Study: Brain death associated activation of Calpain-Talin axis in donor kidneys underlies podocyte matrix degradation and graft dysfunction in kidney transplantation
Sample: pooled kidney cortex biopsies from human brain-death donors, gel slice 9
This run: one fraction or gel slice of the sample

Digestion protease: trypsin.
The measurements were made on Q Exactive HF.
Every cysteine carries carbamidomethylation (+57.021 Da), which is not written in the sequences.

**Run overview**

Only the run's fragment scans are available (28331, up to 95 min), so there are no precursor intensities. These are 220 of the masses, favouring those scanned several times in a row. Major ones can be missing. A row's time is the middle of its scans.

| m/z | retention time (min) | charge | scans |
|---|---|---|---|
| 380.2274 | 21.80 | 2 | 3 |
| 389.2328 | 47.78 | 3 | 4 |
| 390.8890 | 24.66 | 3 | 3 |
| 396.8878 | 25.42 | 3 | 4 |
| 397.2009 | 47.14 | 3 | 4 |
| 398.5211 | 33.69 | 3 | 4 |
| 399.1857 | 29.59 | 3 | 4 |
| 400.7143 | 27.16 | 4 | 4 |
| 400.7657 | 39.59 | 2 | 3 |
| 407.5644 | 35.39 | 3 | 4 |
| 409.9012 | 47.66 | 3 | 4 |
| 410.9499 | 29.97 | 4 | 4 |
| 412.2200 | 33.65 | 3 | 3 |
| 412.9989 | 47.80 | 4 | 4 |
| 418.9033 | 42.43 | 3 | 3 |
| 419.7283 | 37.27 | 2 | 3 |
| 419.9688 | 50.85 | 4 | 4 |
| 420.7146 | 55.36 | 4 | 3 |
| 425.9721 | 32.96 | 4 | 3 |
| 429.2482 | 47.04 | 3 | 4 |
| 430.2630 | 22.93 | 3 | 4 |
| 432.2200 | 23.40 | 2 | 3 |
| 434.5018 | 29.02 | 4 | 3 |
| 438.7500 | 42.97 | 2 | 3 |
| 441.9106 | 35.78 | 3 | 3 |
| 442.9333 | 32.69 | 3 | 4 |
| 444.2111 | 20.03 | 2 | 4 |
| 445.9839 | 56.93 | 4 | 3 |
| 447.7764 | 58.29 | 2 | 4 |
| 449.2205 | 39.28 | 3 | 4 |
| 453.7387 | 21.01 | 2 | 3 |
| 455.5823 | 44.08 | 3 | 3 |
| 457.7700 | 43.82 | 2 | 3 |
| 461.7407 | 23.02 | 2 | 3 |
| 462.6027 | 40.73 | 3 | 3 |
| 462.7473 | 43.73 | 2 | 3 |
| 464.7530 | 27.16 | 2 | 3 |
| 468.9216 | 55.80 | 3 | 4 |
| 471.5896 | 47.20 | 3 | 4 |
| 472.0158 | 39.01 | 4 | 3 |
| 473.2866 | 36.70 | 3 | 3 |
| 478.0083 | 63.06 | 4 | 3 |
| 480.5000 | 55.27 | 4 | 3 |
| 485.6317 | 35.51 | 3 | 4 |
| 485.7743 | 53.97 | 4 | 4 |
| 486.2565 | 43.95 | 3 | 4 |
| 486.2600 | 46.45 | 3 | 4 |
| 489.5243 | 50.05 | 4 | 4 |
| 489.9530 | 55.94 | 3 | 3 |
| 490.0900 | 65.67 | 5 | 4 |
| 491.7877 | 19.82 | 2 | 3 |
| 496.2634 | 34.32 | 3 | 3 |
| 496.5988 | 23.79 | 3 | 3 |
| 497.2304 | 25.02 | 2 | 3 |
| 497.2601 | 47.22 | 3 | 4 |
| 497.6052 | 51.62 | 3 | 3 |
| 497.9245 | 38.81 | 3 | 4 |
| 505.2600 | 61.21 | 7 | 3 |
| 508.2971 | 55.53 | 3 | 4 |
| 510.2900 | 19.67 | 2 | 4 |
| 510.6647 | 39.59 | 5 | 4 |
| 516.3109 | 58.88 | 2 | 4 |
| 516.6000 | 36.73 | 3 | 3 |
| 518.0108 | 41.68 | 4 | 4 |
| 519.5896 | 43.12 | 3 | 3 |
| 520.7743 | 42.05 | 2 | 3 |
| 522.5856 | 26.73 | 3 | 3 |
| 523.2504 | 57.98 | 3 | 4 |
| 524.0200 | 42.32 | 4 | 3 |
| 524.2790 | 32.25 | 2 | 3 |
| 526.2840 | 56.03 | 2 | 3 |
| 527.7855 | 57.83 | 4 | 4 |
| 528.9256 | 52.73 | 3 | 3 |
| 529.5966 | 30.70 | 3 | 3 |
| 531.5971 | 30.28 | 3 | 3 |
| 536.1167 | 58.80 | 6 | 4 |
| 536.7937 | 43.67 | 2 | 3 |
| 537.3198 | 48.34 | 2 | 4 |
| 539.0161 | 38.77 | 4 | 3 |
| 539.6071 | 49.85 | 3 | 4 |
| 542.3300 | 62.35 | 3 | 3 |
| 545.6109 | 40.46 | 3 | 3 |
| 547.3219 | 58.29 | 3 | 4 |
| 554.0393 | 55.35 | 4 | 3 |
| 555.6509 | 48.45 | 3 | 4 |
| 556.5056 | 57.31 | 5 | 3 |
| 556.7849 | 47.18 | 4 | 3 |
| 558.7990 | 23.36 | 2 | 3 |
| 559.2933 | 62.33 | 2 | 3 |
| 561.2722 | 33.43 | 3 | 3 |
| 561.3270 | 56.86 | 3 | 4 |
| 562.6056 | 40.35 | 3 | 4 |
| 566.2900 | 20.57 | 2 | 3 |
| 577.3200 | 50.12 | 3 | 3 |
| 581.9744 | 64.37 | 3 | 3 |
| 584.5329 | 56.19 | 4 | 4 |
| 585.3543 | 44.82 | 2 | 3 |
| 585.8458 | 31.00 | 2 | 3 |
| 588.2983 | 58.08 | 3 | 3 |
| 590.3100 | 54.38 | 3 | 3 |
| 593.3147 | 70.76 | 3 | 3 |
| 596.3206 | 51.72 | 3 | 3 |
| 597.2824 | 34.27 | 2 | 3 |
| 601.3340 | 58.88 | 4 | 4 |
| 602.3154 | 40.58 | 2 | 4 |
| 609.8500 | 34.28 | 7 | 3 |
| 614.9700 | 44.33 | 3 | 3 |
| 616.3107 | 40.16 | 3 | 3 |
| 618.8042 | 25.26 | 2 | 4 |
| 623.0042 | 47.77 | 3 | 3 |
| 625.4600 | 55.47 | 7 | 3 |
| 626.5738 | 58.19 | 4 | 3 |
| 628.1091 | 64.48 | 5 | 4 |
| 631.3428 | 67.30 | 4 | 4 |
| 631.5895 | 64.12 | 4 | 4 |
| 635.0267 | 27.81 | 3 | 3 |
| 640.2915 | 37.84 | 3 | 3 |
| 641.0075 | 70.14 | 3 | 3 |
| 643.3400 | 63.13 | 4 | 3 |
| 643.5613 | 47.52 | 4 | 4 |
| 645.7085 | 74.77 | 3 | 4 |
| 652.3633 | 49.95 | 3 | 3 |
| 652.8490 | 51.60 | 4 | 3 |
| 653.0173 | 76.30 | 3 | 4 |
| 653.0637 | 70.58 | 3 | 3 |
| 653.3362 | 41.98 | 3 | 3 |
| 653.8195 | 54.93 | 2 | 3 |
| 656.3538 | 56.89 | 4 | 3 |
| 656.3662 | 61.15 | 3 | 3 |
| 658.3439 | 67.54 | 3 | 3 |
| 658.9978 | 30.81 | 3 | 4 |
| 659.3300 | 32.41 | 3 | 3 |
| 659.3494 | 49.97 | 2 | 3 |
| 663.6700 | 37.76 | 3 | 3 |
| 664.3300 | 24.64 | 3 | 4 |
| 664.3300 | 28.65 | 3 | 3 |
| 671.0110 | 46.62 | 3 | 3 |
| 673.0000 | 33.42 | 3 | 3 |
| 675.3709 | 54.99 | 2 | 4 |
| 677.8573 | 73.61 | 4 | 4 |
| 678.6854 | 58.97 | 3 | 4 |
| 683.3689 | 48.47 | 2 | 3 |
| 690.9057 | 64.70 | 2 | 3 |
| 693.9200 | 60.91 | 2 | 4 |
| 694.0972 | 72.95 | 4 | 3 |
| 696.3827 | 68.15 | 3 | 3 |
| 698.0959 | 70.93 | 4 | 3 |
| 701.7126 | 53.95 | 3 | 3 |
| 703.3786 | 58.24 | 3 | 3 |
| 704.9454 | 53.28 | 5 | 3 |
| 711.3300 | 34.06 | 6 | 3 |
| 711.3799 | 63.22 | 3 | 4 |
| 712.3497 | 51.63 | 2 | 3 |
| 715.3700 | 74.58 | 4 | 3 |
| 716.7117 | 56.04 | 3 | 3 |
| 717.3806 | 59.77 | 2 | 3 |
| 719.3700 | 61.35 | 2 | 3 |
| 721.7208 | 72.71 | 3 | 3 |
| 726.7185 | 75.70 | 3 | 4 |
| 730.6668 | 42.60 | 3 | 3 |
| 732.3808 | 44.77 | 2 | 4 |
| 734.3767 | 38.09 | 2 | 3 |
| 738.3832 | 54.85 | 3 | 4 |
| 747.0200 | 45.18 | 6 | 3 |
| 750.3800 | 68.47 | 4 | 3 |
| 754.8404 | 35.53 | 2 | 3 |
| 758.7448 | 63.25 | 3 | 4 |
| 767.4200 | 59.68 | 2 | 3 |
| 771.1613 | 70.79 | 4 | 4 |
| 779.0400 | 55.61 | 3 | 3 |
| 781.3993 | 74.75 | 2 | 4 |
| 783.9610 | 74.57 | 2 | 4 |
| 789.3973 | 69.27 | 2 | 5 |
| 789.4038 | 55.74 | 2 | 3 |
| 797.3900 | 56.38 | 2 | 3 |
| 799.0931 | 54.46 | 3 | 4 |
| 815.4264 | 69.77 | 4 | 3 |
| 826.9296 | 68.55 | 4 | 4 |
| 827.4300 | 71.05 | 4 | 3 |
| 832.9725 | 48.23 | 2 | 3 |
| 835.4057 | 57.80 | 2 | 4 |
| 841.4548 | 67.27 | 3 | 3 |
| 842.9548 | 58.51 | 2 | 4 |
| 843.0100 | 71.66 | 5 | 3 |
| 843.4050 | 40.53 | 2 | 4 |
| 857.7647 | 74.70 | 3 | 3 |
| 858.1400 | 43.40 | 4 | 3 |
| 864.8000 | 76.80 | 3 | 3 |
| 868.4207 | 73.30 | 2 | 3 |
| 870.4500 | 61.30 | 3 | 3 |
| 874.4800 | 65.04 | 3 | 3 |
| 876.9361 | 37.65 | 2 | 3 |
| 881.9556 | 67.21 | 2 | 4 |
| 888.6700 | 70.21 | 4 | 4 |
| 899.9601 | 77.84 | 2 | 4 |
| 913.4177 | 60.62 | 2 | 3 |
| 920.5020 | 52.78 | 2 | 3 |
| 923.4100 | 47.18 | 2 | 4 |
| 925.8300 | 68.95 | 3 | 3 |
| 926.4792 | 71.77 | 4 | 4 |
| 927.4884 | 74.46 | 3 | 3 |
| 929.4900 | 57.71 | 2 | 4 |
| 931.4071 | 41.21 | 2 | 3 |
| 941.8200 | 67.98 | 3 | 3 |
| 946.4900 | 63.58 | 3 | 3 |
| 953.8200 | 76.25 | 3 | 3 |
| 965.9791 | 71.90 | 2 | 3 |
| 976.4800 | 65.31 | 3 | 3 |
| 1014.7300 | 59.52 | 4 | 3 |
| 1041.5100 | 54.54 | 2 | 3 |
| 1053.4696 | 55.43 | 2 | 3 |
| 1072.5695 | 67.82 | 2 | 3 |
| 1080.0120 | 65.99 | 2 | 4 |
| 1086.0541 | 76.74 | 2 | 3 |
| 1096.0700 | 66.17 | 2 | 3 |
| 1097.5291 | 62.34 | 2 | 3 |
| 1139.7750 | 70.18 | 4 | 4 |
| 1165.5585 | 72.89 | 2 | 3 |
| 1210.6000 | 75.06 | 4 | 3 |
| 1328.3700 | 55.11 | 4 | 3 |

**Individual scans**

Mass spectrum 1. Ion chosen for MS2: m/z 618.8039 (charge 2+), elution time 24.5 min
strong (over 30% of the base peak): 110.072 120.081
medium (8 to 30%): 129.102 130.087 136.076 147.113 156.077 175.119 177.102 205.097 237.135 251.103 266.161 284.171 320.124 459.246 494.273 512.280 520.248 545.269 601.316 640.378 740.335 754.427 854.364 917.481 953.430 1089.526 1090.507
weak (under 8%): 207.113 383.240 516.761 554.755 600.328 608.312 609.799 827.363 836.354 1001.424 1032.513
Matches:
1) FGDYNKEVHK [near certain]
Source protein: Ezrin (EZR, P15311)
Interpreted peaks:
110.072 Imm-H
120.081 Imm-F
129.102 y1-H2O
130.087 y1-NH3
136.076 Imm-Y
147.113 y1
177.102 a2
205.097 b2
237.135 int(VH)
266.161 y2-H2O
284.171 y2
320.124 b3
383.240 y3
459.246 y7 2+
494.273 y4-H2O
512.280 y4
516.761 y8 2+
545.269 y9 2+
609.799 parent-H2O 2+
640.378 y5
754.427 y6
836.354 b7-H2O
854.364 b7
917.481 y7
953.430 b8
1032.513 y8
1089.526 y9
1090.507 b9

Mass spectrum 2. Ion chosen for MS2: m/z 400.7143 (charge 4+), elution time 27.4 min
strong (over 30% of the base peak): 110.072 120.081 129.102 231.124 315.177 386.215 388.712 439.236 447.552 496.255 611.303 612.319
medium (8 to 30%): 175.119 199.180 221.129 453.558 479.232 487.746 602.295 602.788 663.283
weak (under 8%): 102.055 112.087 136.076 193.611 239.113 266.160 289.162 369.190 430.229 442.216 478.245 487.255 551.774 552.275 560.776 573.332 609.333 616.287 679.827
Matches:
1) LKHTENTFSRPGGR [near certain]
Source protein: Caldesmon (CALD1, Q05682)
Interpreted peaks:
102.055 Imm-E
110.072 Imm-H
112.087 Imm-R-NH3
120.081 Imm-F
175.119 y1
193.611 y4 2+
239.113 int(HT)
266.160 int(KH)
289.162 y3
315.177 y6 2+
369.190 y4-NH3
386.215 y4
388.712 y7 2+
430.229 y8-H2O 2+
439.236 y8 2+
453.558 y12 3+
487.255 y9-H2O 2+
487.746 y9-NH3 2+
496.255 y9 2+
551.774 y10-H2O 2+
552.275 y10-H2O 2+ 13C
560.776 y10 2+
602.295 y11-H2O 2+
602.788 y11-NH3 2+
609.333 b5
611.303 y11 2+
612.319 y6-NH3
679.827 y12 2+

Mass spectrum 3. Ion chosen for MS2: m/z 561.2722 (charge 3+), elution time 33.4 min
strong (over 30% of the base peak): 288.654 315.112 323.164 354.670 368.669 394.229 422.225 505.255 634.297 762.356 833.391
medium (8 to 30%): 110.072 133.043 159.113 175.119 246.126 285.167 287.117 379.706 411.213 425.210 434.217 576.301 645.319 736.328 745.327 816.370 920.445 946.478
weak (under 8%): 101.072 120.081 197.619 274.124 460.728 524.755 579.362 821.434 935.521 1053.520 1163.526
Matches:
1) RQHPGCLAQEACVR [near certain]
Source protein: Peroxisomal bifunctional enzyme (EHHADH, Q08426)
Interpreted peaks:
101.072 Imm-Q
110.072 Imm-H
133.043 Imm-C(cam)
175.119 y1
246.126 int(CL-CO)
274.124 int(CL)
285.167 b2
288.654 b5 2+
315.112 int(PGC)
368.669 b6 2+
394.229 a3
422.225 b3
425.210 b7 2+
434.217 y3
460.728 b8 2+
505.255 y4
524.755 b9 2+
576.301 b5
634.297 y5
736.328 b6
745.327 y6-NH3
762.356 y6
816.370 y7-NH3
833.391 y7
920.445 b8
946.478 y8
1163.526 y10

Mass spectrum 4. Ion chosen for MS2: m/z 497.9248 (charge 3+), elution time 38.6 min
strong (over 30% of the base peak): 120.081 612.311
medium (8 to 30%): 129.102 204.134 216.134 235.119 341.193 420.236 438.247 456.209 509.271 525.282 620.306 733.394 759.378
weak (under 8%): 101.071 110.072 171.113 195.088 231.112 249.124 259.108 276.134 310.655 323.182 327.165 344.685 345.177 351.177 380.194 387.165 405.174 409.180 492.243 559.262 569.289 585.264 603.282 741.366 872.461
Matches:
1) SKEFQLFSSPHGK [near certain]
Source protein: Serotransferrin (TF, P02787)
Interpreted peaks:
101.071 Imm-Q
110.072 Imm-H
120.081 Imm-F
129.102 y1-H2O
195.088 int(HG)
204.134 y2
216.134 b2
235.119 int(PH)
276.134 int(FQ)
310.655 b5 2+
323.182 y3-H2O
327.165 b3-H2O
341.193 y3
345.177 b3
380.194 y7 2+
387.165 int(EFQ-H2O)
405.174 int(EFQ)
409.180 int(SSPH)
420.236 y4-H2O
438.247 y4
492.243 b4
525.282 y5
603.282 b5-NH3
612.311 y6
620.306 b5
733.394 b6
741.366 y7-H2O
759.378 y7
872.461 y8

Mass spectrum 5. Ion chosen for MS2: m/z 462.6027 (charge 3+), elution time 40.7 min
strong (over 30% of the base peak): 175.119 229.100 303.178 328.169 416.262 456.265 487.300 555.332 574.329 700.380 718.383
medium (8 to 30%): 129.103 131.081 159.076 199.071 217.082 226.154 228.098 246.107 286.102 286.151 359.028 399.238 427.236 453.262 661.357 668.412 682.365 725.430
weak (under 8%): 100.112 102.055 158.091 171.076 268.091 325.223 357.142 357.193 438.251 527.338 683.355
Matches:
1) KPMVVLGSSALQR [near certain]
Source protein: NADH-ubiquinone oxidoreductase 75 kDa subunit, mitochondrial (NDUFS1, P28331)
Interpreted peaks:
131.081 int(SA-CO)
158.091 y1-NH3
159.076 int(SA)
175.119 y1
226.154 b2
228.098 int(SSA-H2O)
229.100 int(PM)
246.107 int(SSA)
286.151 y2-NH3
303.178 y2
328.169 int(PMV)
357.193 b3
399.238 y3-NH3
416.262 y3
427.236 int(PMVV)
438.251 b4-H2O
456.265 b4
487.300 y4
527.338 a5
555.332 b5
574.329 y5
661.357 y6
668.412 b6
700.380 y7-H2O
718.383 y7
725.430 b7

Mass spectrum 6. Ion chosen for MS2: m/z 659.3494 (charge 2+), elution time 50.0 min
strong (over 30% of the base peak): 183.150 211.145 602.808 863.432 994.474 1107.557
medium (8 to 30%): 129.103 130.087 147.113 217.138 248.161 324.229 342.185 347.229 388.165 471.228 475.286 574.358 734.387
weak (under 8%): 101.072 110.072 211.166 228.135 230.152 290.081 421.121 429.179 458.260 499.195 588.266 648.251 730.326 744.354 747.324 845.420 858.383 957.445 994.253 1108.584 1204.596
Matches:
1) LPLMECVQVTK [near certain]
Source protein: ATP-dependent 6-phosphofructokinase, muscle type (PFKM, P08237)
Interpreted peaks:
101.072 Imm-Q
129.103 y1-H2O
130.087 y1-NH3
147.113 y1
183.150 a2
211.145 b2
228.135 int(VQ)
230.152 y2-H2O
248.161 y2
290.081 int(EC)
324.229 b3
342.185 int(PLM)
347.229 y3
388.165 int(CVQ)
421.121 int(MEC)
458.260 y4-NH3
471.228 int(PLME)
475.286 y4
574.358 y5
602.808 y10 2+
730.326 int(PLMECV)
734.387 y6
845.420 y7-H2O
863.432 y7
994.474 y8
1107.557 y9

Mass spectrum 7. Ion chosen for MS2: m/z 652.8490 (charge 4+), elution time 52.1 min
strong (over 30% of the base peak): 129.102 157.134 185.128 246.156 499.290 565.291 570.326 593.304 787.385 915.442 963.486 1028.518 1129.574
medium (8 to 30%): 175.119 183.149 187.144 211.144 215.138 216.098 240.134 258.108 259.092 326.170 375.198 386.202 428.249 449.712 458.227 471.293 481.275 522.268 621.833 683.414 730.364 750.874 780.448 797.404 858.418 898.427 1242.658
Matches:
1) IAAGEKIPLSQEEITLQGHAFEAR [near certain]
Source protein: Methylcrotonoyl-CoA carboxylase subunit alpha, mitochondrial (MCCC1, Q96RQ3)
Interpreted peaks:
157.134 a2
175.119 y1
183.149 int(IP-CO)
185.128 b2
187.144 int(IT-CO)
211.144 int(IP)
215.138 int(IT)
216.098 int(SQ)
246.156 y2
258.108 int(QE)
259.092 int(EE)
375.198 y3
386.202 int(AGEK)
428.249 int(GEKI)
449.712 y8-NH3 2+
458.227 y8 2+
522.268 y4
565.291 y10 2+
570.326 b6
593.304 y5
621.833 y11 2+
683.414 b7
730.364 y6
750.874 y13 2+
787.385 y7
858.418 y15 2+
915.442 y8
963.486 y17 2+
1028.518 y9
1129.574 y10
1242.658 y11

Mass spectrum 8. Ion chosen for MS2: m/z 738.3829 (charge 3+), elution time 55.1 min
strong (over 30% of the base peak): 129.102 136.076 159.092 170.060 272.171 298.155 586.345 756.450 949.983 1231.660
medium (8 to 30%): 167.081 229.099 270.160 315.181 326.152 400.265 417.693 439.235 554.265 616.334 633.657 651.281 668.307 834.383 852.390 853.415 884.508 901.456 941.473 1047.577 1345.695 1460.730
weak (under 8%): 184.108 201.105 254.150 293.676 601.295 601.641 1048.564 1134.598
Matches:
1) WKPPMIDNPSYQGIWKPR [near certain]
Source protein: Calnexin (CANX, P27824)
Interpreted peaks:
136.076 Imm-Y
159.092 Imm-W
201.105 int(PM-CO)
229.099 int(PM)
272.171 y2
293.676 y4 2+
298.155 b2-NH3
315.181 b2
326.152 int(PPM)
400.265 y3
439.235 int(PPMI)
554.265 int(PPMID)
586.345 y4
616.334 y10 2+
633.657 y16 3+
668.307 int(PPMIDN)
756.450 y6
884.508 y7
901.456 y15 2+
941.473 y16-NH3 2+
949.983 y16 2+
1047.577 y8
1134.598 y9
1231.660 y10
1345.695 y11
1460.730 y12

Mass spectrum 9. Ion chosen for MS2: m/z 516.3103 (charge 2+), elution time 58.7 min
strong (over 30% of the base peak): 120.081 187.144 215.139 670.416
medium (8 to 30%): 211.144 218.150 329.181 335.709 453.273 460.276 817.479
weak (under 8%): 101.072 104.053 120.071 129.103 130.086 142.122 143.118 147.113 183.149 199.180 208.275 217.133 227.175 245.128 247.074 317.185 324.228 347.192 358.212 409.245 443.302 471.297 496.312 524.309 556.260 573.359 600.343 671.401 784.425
Matches:
1) TLFPLIEAK [near certain]
Source protein: X-ray repair cross-complementing protein 5 (XRCC5, P13010)
Interpreted peaks:
120.081 Imm-F
129.103 y1-H2O
130.086 y1-NH3
147.113 y1
183.149 int(PL-CO)
187.144 a2
199.180 int(LI-CO)
211.144 int(PL)
215.139 b2
217.133 int(FP-CO)
218.150 y2
227.175 int(LI)
245.128 int(FP)
324.228 int(PLI)
329.181 y3-H2O
335.709 y6 2+
347.192 y3
358.212 int(LFP)
409.245 y7 2+
453.273 int(PLIE)
460.276 y4
471.297 int(LFPL)
524.309 int(PLIEA)
573.359 y5
670.416 y6
817.479 y7

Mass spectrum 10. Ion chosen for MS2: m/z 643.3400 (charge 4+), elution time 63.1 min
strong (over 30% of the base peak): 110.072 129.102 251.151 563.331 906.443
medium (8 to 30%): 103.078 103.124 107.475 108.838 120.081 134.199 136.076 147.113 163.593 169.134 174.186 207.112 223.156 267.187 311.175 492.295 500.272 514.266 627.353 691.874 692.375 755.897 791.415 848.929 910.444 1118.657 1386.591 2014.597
Matches:
1) HLLQAPVDDAQEILHSRFPMPR [near certain]
Source protein: Protein transport protein Sec23A (SEC23A, Q15436)
Interpreted peaks:
110.072 Imm-H
120.081 Imm-F
223.156 a2
251.151 b2
492.295 b4
500.272 y4
514.266 y8 2+
563.331 b5
627.353 y10 2+
691.874 y11 2+
692.375 y11 2+ 13C
755.897 y12 2+
791.415 y13 2+
848.929 y14 2+
906.443 y15 2+

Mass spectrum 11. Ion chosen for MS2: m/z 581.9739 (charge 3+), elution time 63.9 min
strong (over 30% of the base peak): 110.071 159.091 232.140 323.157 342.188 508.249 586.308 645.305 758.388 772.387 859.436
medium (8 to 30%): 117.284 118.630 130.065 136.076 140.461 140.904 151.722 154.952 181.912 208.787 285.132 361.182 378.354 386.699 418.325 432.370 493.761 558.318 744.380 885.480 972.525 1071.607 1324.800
Matches:
1) RGQPFWLTLHFEGR [near certain]
Source protein: Protein-glutamine gamma-glutamyltransferase 2 (TGM2, P21980)
Interpreted peaks:
110.071 Imm-H
159.091 Imm-W
232.140 y2
285.132 int(HF)
323.157 y5 2+
342.188 b3
361.182 y3
386.699 b6 2+
493.761 b8 2+
508.249 y4
558.318 a5
586.308 b5
645.305 y5
758.388 y6
772.387 b6
859.436 y7
885.480 b7
972.525 y8

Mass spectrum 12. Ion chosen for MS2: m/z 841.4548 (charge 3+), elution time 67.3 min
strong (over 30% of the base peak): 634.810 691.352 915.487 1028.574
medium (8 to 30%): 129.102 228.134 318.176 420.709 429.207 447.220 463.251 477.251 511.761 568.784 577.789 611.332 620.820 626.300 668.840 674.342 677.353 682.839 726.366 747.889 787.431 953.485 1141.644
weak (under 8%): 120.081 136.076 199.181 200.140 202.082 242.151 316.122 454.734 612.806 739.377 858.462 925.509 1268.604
Matches:
1) FRGHLDNISNNLLIGAINIENGK [near certain]
Source protein: Aconitate hydratase, mitochondrial (ACO2, Q99798)
Interpreted peaks:
120.081 Imm-F
129.102 y1-H2O
200.140 int(NI-CO)
202.082 int(SN)
228.134 int(NI)
242.151 int(IGA)
316.122 int(SNN)
318.176 y3
420.709 b7 2+
429.207 y4-H2O
447.220 y4
477.251 b8 2+
511.761 b9-H2O 2+
568.784 b10-H2O 2+
577.789 b10 2+
611.332 b5
626.300 b11-NH3 2+
634.810 b11 2+
674.342 y6
682.839 b12-NH3 2+
691.352 b12 2+
726.366 b6
739.377 b13-NH3 2+
747.889 b13 2+
787.431 y7
858.462 y8
915.487 y9
953.485 b8
1028.574 y10
1141.644 y11
1268.604 b11

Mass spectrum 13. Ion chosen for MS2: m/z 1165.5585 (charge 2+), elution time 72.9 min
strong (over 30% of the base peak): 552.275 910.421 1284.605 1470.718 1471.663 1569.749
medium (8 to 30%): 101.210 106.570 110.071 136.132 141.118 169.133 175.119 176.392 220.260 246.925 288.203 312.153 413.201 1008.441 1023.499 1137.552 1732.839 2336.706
Matches:
1) TPVDGQYVWFNIGSVDTFER [near certain]
Source protein: Mitochondrial inner membrane m-AAA protease component AFG3L2 (AFG3L2, Q9Y4W6)
Interpreted peaks:
175.119 y1
312.153 int(PVD)
413.201 b4
552.275 y4
910.421 y8
1008.441 y17-NH3 2+
1023.499 y9
1137.552 y10
1284.605 y11
1470.718 y12
1569.749 y13
1732.839 y14

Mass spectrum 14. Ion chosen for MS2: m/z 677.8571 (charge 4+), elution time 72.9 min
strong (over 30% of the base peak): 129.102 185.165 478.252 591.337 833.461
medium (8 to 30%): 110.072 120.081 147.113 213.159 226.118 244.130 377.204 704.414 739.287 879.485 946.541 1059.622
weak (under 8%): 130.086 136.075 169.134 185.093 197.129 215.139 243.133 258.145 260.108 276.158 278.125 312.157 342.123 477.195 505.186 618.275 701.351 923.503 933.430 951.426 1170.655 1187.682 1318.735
Matches:
1) VIGM(ox)HYFSPVDKMQLLEIITTEK [near certain]
Source protein: Trifunctional enzyme subunit alpha, mitochondrial (HADHA, P40939)
Interpreted peaks:
110.072 Imm-H
120.081 Imm-F
129.102 y1-H2O
130.086 y1-NH3
136.075 Imm-Y
147.113 y1
169.134 int(PV-CO)
185.093 int(SP)
185.165 a2
197.129 int(PV)
213.159 b2
215.139 int(IT)
243.133 int(LE)
244.130 int(DK)
258.145 y2-H2O
260.108 int(MQ)
276.158 y2
312.157 int(PVD)
342.123 int(GM(ox)H)
377.204 y3
478.252 y4
505.186 int(GM(ox)HY)
591.337 y5
704.414 y6
833.461 y7
879.485 y15 2+
933.430 b8-H2O
946.541 y8
951.426 b8
1059.622 y9
1170.655 y10-NH3
1187.682 y10
1318.735 y11

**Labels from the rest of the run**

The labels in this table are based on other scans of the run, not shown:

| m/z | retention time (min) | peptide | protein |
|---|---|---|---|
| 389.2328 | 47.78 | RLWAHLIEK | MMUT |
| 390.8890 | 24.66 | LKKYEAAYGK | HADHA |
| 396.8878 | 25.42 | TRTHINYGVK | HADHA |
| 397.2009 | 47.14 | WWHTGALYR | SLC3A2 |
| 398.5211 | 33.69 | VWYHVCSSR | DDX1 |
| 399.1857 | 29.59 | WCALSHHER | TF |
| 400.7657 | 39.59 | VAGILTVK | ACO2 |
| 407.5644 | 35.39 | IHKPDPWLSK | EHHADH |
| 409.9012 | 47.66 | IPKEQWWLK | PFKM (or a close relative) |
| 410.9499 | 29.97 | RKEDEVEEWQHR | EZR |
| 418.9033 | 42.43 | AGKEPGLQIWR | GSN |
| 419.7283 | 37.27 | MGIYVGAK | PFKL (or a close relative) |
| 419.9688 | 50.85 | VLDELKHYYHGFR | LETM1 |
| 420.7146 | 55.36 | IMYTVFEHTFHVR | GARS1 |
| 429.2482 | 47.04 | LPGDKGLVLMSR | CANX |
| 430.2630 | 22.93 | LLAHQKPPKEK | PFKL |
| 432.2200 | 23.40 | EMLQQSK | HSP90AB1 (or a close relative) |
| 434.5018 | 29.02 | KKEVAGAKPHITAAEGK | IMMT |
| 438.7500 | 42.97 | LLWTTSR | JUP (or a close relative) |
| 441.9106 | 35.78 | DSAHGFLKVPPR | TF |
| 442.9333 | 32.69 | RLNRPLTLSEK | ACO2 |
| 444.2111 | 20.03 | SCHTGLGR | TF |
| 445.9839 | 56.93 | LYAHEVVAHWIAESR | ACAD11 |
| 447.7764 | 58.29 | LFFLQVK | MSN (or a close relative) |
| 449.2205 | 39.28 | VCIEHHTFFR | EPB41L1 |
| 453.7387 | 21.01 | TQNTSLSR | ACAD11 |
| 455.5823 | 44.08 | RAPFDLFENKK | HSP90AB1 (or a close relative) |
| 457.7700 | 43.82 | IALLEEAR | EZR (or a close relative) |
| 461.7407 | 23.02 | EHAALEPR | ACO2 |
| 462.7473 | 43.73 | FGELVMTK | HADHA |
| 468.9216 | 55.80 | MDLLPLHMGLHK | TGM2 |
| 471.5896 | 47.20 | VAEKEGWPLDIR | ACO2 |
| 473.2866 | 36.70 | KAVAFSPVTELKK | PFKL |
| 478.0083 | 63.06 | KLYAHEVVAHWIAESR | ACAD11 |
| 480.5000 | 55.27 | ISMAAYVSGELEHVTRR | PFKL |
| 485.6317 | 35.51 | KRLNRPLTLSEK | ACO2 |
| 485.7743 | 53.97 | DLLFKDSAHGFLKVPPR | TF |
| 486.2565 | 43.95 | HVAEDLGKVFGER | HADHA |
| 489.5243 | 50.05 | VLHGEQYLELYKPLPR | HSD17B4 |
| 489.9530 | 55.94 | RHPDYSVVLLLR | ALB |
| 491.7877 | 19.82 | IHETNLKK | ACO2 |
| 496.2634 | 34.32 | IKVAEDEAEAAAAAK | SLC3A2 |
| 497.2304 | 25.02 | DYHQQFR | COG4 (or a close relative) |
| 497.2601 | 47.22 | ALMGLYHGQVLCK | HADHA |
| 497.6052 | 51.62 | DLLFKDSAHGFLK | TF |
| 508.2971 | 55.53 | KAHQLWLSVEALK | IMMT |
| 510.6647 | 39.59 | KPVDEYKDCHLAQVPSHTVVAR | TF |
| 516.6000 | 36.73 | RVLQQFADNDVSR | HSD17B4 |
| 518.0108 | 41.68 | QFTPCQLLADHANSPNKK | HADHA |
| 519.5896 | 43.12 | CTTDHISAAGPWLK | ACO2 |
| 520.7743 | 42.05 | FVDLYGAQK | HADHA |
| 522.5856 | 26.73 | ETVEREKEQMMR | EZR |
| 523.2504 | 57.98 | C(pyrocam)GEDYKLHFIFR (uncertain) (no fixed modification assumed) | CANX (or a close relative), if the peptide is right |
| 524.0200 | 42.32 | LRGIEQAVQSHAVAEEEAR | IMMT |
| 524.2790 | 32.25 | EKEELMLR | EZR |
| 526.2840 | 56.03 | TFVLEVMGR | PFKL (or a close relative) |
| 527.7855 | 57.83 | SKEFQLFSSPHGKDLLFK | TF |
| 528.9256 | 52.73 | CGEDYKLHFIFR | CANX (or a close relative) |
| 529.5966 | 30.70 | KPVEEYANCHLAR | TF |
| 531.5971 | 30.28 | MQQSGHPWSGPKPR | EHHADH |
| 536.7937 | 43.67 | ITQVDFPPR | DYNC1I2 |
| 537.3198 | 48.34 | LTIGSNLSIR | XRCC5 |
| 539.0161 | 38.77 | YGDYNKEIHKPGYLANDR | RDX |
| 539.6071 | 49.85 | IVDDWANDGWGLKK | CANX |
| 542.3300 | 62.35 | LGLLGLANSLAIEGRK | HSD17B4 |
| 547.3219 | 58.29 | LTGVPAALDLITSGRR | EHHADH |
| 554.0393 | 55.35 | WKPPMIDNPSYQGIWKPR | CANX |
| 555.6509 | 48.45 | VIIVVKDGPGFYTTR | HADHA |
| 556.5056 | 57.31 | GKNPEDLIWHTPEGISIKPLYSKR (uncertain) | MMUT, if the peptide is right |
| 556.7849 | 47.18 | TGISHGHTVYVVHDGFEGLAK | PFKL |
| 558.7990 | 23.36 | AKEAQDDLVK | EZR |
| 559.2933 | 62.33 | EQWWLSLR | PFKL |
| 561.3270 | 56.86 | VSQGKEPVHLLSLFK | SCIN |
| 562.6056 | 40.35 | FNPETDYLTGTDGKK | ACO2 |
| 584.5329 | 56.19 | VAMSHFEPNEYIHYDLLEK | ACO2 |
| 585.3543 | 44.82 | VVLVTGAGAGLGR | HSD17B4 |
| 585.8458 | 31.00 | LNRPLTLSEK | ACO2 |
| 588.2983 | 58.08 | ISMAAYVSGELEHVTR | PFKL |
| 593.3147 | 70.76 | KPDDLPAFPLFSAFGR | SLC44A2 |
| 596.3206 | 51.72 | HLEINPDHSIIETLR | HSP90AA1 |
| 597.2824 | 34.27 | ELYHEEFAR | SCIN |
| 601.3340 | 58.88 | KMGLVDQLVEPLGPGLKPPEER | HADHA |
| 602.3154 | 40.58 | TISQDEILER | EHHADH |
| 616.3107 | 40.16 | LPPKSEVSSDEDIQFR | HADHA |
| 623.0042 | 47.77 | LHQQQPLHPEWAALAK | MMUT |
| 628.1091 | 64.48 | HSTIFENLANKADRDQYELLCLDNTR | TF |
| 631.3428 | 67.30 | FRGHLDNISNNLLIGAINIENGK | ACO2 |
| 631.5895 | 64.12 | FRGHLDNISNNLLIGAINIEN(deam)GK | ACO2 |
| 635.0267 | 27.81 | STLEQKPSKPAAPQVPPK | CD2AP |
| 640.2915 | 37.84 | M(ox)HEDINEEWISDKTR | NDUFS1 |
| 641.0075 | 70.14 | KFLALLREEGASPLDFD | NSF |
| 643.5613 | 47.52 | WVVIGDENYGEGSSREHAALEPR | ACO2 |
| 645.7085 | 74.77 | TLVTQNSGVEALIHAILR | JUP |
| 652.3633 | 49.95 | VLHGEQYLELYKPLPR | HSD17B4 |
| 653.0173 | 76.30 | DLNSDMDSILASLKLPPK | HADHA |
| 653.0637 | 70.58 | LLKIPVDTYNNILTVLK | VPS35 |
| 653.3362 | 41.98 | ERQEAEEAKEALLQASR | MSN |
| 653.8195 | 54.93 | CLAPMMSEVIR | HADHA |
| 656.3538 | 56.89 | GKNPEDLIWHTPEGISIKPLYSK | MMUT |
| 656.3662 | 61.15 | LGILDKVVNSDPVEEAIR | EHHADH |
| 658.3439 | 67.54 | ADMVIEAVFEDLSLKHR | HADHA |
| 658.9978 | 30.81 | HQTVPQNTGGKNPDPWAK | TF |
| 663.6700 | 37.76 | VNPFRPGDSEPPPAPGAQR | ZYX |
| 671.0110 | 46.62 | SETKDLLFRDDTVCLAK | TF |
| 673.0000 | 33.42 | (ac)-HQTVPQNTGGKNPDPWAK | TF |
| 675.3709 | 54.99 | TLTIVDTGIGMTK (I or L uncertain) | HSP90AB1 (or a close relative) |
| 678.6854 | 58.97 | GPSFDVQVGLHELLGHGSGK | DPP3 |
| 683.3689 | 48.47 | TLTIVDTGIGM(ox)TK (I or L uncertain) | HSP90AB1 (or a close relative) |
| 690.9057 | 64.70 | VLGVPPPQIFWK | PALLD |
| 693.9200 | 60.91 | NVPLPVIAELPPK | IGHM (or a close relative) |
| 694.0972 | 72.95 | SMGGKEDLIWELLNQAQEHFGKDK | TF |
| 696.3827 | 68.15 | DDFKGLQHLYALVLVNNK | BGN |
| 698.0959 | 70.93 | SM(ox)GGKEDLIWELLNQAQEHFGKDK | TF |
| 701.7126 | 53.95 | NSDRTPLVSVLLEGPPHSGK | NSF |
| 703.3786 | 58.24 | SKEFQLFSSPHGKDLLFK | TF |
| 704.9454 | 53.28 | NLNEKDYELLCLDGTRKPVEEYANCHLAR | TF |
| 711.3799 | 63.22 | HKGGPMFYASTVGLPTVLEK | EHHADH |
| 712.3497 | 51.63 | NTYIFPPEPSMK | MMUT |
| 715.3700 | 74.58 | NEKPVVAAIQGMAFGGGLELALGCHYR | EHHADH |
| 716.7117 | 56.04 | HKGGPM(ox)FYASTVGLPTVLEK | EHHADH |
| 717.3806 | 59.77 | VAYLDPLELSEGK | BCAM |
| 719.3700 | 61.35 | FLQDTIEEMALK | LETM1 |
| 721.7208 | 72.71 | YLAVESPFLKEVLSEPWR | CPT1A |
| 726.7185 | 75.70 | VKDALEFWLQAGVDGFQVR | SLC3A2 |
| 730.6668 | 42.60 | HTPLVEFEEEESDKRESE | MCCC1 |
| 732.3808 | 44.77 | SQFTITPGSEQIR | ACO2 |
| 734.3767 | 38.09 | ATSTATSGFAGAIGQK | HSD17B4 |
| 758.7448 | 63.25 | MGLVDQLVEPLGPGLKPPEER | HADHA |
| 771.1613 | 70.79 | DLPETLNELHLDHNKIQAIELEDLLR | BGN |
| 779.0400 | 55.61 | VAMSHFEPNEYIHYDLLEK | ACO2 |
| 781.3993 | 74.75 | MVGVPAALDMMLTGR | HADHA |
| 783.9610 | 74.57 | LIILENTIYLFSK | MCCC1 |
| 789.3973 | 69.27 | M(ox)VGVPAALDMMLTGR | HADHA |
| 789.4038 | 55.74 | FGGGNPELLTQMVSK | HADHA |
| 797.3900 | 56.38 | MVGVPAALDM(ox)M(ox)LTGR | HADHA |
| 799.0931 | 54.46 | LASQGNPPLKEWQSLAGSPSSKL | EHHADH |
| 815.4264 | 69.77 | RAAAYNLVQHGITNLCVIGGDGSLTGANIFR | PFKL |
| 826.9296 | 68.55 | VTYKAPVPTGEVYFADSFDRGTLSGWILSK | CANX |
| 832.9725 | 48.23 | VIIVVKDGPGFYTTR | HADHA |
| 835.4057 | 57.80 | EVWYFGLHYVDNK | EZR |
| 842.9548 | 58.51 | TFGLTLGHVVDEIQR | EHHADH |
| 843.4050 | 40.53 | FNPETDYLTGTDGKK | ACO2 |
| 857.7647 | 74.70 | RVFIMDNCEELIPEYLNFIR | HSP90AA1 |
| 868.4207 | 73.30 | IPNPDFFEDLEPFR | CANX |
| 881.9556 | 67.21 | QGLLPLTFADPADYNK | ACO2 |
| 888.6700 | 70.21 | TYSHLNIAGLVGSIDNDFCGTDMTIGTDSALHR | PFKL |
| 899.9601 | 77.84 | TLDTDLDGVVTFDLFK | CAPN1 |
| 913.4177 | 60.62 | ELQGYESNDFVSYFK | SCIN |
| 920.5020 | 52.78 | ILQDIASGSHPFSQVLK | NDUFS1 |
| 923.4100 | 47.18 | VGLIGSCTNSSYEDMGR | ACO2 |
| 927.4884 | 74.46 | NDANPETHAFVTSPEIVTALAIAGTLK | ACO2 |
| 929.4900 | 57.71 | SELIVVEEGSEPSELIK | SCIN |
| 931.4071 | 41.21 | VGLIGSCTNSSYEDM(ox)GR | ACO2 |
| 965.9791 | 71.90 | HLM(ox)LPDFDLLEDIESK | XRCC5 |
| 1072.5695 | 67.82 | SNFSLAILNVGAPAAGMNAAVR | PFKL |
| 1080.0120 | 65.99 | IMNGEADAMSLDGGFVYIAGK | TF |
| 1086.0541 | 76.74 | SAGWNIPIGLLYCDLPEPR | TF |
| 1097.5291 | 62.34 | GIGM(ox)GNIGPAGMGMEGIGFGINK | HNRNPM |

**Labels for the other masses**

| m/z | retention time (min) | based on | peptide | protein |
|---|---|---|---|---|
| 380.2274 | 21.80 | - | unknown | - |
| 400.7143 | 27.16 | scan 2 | LKHTENTFSRPGGR | CALD1 |
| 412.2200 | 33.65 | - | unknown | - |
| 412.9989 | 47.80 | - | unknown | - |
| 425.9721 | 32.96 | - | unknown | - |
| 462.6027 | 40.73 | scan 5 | KPMVVLGSSALQR | NDUFS1 |
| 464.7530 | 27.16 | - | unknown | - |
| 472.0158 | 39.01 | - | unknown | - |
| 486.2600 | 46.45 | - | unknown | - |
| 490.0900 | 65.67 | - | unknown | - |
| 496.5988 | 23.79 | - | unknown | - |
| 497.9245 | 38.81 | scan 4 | SKEFQLFSSPHGK | TF |
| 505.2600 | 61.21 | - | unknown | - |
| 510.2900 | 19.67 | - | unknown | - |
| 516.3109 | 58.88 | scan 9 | TLFPLIEAK | XRCC5 |
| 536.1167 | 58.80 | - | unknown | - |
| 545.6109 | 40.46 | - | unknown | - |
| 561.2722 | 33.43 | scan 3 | RQHPGCLAQEACVR | EHHADH |
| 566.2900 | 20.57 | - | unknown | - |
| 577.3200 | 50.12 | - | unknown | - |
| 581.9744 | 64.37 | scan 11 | RGQPFWLTLHFEGR | TGM2 |
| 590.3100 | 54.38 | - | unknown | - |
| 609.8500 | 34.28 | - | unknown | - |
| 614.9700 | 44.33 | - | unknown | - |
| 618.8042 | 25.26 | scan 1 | FGDYNKEVHK | EZR |
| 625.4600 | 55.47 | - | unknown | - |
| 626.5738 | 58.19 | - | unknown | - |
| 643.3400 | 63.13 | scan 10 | HLLQAPVDDAQEILHSRFPMPR | SEC23A |
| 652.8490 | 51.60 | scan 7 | IAAGEKIPLSQEEITLQGHAFEAR | MCCC1 |
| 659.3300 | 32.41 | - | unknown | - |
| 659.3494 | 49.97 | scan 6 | LPLMECVQVTK | PFKM |
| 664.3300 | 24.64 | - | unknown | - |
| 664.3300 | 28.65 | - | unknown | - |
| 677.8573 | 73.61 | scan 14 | VIGM(ox)HYFSPVDKMQLLEIITTEK | HADHA |
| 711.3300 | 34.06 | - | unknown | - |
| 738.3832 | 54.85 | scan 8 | WKPPMIDNPSYQGIWKPR | CANX |
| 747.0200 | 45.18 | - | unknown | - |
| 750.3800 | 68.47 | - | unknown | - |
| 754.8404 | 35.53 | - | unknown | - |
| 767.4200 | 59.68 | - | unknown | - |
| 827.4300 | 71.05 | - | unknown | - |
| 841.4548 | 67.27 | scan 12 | FRGHLDNISNNLLIGAINIENGK | ACO2 |
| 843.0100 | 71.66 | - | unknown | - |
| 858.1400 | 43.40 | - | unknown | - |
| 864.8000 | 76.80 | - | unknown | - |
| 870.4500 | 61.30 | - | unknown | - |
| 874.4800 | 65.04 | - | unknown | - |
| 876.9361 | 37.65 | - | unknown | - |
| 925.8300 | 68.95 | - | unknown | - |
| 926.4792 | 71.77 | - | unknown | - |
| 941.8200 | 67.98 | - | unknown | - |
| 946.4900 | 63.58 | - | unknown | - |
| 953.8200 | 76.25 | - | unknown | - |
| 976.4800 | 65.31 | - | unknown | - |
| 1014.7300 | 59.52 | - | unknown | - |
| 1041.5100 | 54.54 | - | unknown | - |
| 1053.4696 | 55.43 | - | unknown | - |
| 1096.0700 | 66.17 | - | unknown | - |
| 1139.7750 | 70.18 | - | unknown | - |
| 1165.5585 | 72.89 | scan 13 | TPVDGQYVWFNIGSVDTFER | AFG3L2 |
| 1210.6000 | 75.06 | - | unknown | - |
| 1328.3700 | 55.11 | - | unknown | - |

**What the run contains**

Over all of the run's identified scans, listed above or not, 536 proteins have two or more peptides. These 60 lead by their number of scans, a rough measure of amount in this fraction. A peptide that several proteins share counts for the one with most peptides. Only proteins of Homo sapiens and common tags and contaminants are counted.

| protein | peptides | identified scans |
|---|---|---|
| Trifunctional enzyme subunit alpha, mitochondrial (HADHA, P40939) | 80 | 291 |
| Aconitate hydratase, mitochondrial (ACO2, Q99798) | 66 | 259 |
| Serotransferrin (TF, P02787) | 68 | 196 |
| Peroxisomal bifunctional enzyme (EHHADH, Q08426) | 66 | 176 |
| ATP-dependent 6-phosphofructokinase, liver type (PFKL, P17858) | 50 | 126 |
| Ezrin (EZR, P15311) | 55 | 119 |
| Calnexin (CANX, P27824) | 37 | 101 |
| X-ray repair cross-complementing protein 5 (XRCC5, P13010) | 49 | 90 |
| Heat shock protein HSP 90-beta (HSP90AB1, P08238) | 44 | 88 |
| Vacuolar protein sorting-associated protein 35 (VPS35, Q96QK1) | 56 | 86 |
| MICOS complex subunit MIC60 (IMMT, Q16891) | 51 | 84 |
| NADH-ubiquinone oxidoreductase 75 kDa subunit, mitochondrial (NDUFS1, P28331) | 41 | 84 |
| Methylmalonyl-CoA mutase, mitochondrial (MMUT, P22033) | 49 | 78 |
| Caldesmon (CALD1, Q05682) | 50 | 75 |
| Scinderin (SCIN, Q9Y6U3) | 46 | 75 |
| Moesin (MSN, P26038) | 41 | 75 |
| Calpain-1 catalytic subunit (CAPN1, P07384) | 43 | 73 |
| Mitochondrial inner membrane m-AAA protease component AFG3L2 (AFG3L2, Q9Y4W6) | 47 | 71 |
| Heterogeneous nuclear ribonucleoprotein M (HNRNPM, P52272) | 48 | 70 |
| Protein-glutamine gamma-glutamyltransferase 2 (TGM2, P21980) | 36 | 67 |
| Peroxisomal multifunctional enzyme type 2 (HSD17B4, P51659) | 40 | 66 |
| Albumin (ALB, P02768) | 40 | 60 |
| Dynamin-1-like protein (DNM1L, O00429) | 39 | 54 |
| Junction plakoglobin (JUP, P14923) | 34 | 54 |
| Sodium/potassium-transporting ATPase subunit alpha-1 (ATP1A1, P05023) | 40 | 53 |
| Vesicle-fusing ATPase (NSF, P46459) | 36 | 49 |
| Heat shock protein HSP 90-alpha (HSP90AA1, P07900) | 34 | 49 |
| Acyl-CoA dehydrogenase family member 11 (ACAD11, Q709F0) | 34 | 49 |
| Acylamino-acid-releasing enzyme (APEH, P13798) | 31 | 49 |
| ATP-dependent 6-phosphofructokinase, muscle type (PFKM, P08237) | 37 | 48 |
| Methylcrotonoyl-CoA carboxylase subunit alpha, mitochondrial (MCCC1, Q96RQ3) | 30 | 45 |
| Gelsolin (GSN, P06396) | 28 | 43 |
| Amino acid transporter heavy chain SLC3A2 (SLC3A2, P08195) | 21 | 42 |
| ATP-dependent RNA helicase DDX1 (DDX1, Q92499) | 31 | 41 |
| Protein transport protein Sec23A (SEC23A, Q15436) | 31 | 40 |
| Carnitine O-palmitoyltransferase 1, liver isoform (CPT1A, P50416) | 26 | 40 |
| Mitochondrial proton/calcium exchanger protein (LETM1, O95202) | 28 | 39 |
| ATP-dependent 6-phosphofructokinase, platelet type (PFKP, Q01813) | 31 | 38 |
| Calpain-2 catalytic subunit (CAPN2, P17655) | 27 | 36 |
| Basal cell adhesion molecule (BCAM, P50895) | 19 | 36 |
| Prelamin-A/C (LMNA, P02545) | 33 | 35 |
| Dipeptidyl peptidase 3 (DPP3, Q9NY33) | 28 | 35 |
| Radixin (RDX, P35241) | 27 | 35 |
| Glycine--tRNA ligase (GARS1, P41250) | 28 | 34 |
| Palladin (PALLD, Q8WX93) | 27 | 34 |
| Threonine--tRNA ligase 1, cytoplasmic (TARS1, P26639) | 29 | 33 |
| Coagulation factor XIII A chain (F13A1, P00488) | 28 | 33 |
| Elongation factor G, mitochondrial (GFM1, Q96RP9) | 26 | 32 |
| Long-chain-fatty-acid--CoA ligase 1 (ACSL1, P33121) | 26 | 31 |
| CD2-associated protein (CD2AP, Q9Y5K6) | 24 | 31 |
| Polyribonucleotide nucleotidyltransferase 1, mitochondrial (PNPT1, Q8TCS8) | 26 | 30 |
| DCC-interacting protein 13-alpha (APPL1, Q9UKG1) | 26 | 30 |
| Band 4.1-like protein 1 (EPB41L1, Q9H4G0) | 25 | 30 |
| Decorin (DCN, P07585) | 17 | 30 |
| Ribosomal protein S6 kinase alpha-1 (RPS6KA1, Q15418) | 24 | 29 |
| Eukaryotic translation initiation factor 4B (EIF4B, P23588) | 23 | 29 |
| Epidermal growth factor receptor kinase substrate 8-like protein 2 (EPS8L2, Q9H6S3) | 26 | 28 |
| Delta-1-pyrroline-5-carboxylate synthase (ALDH18A1, P54886) | 23 | 28 |
| Protein disulfide-isomerase A4 (PDIA4, P13667) | 22 | 26 |
| Xaa-Pro aminopeptidase 2 (XPNPEP2, O43895) | 21 | 26 |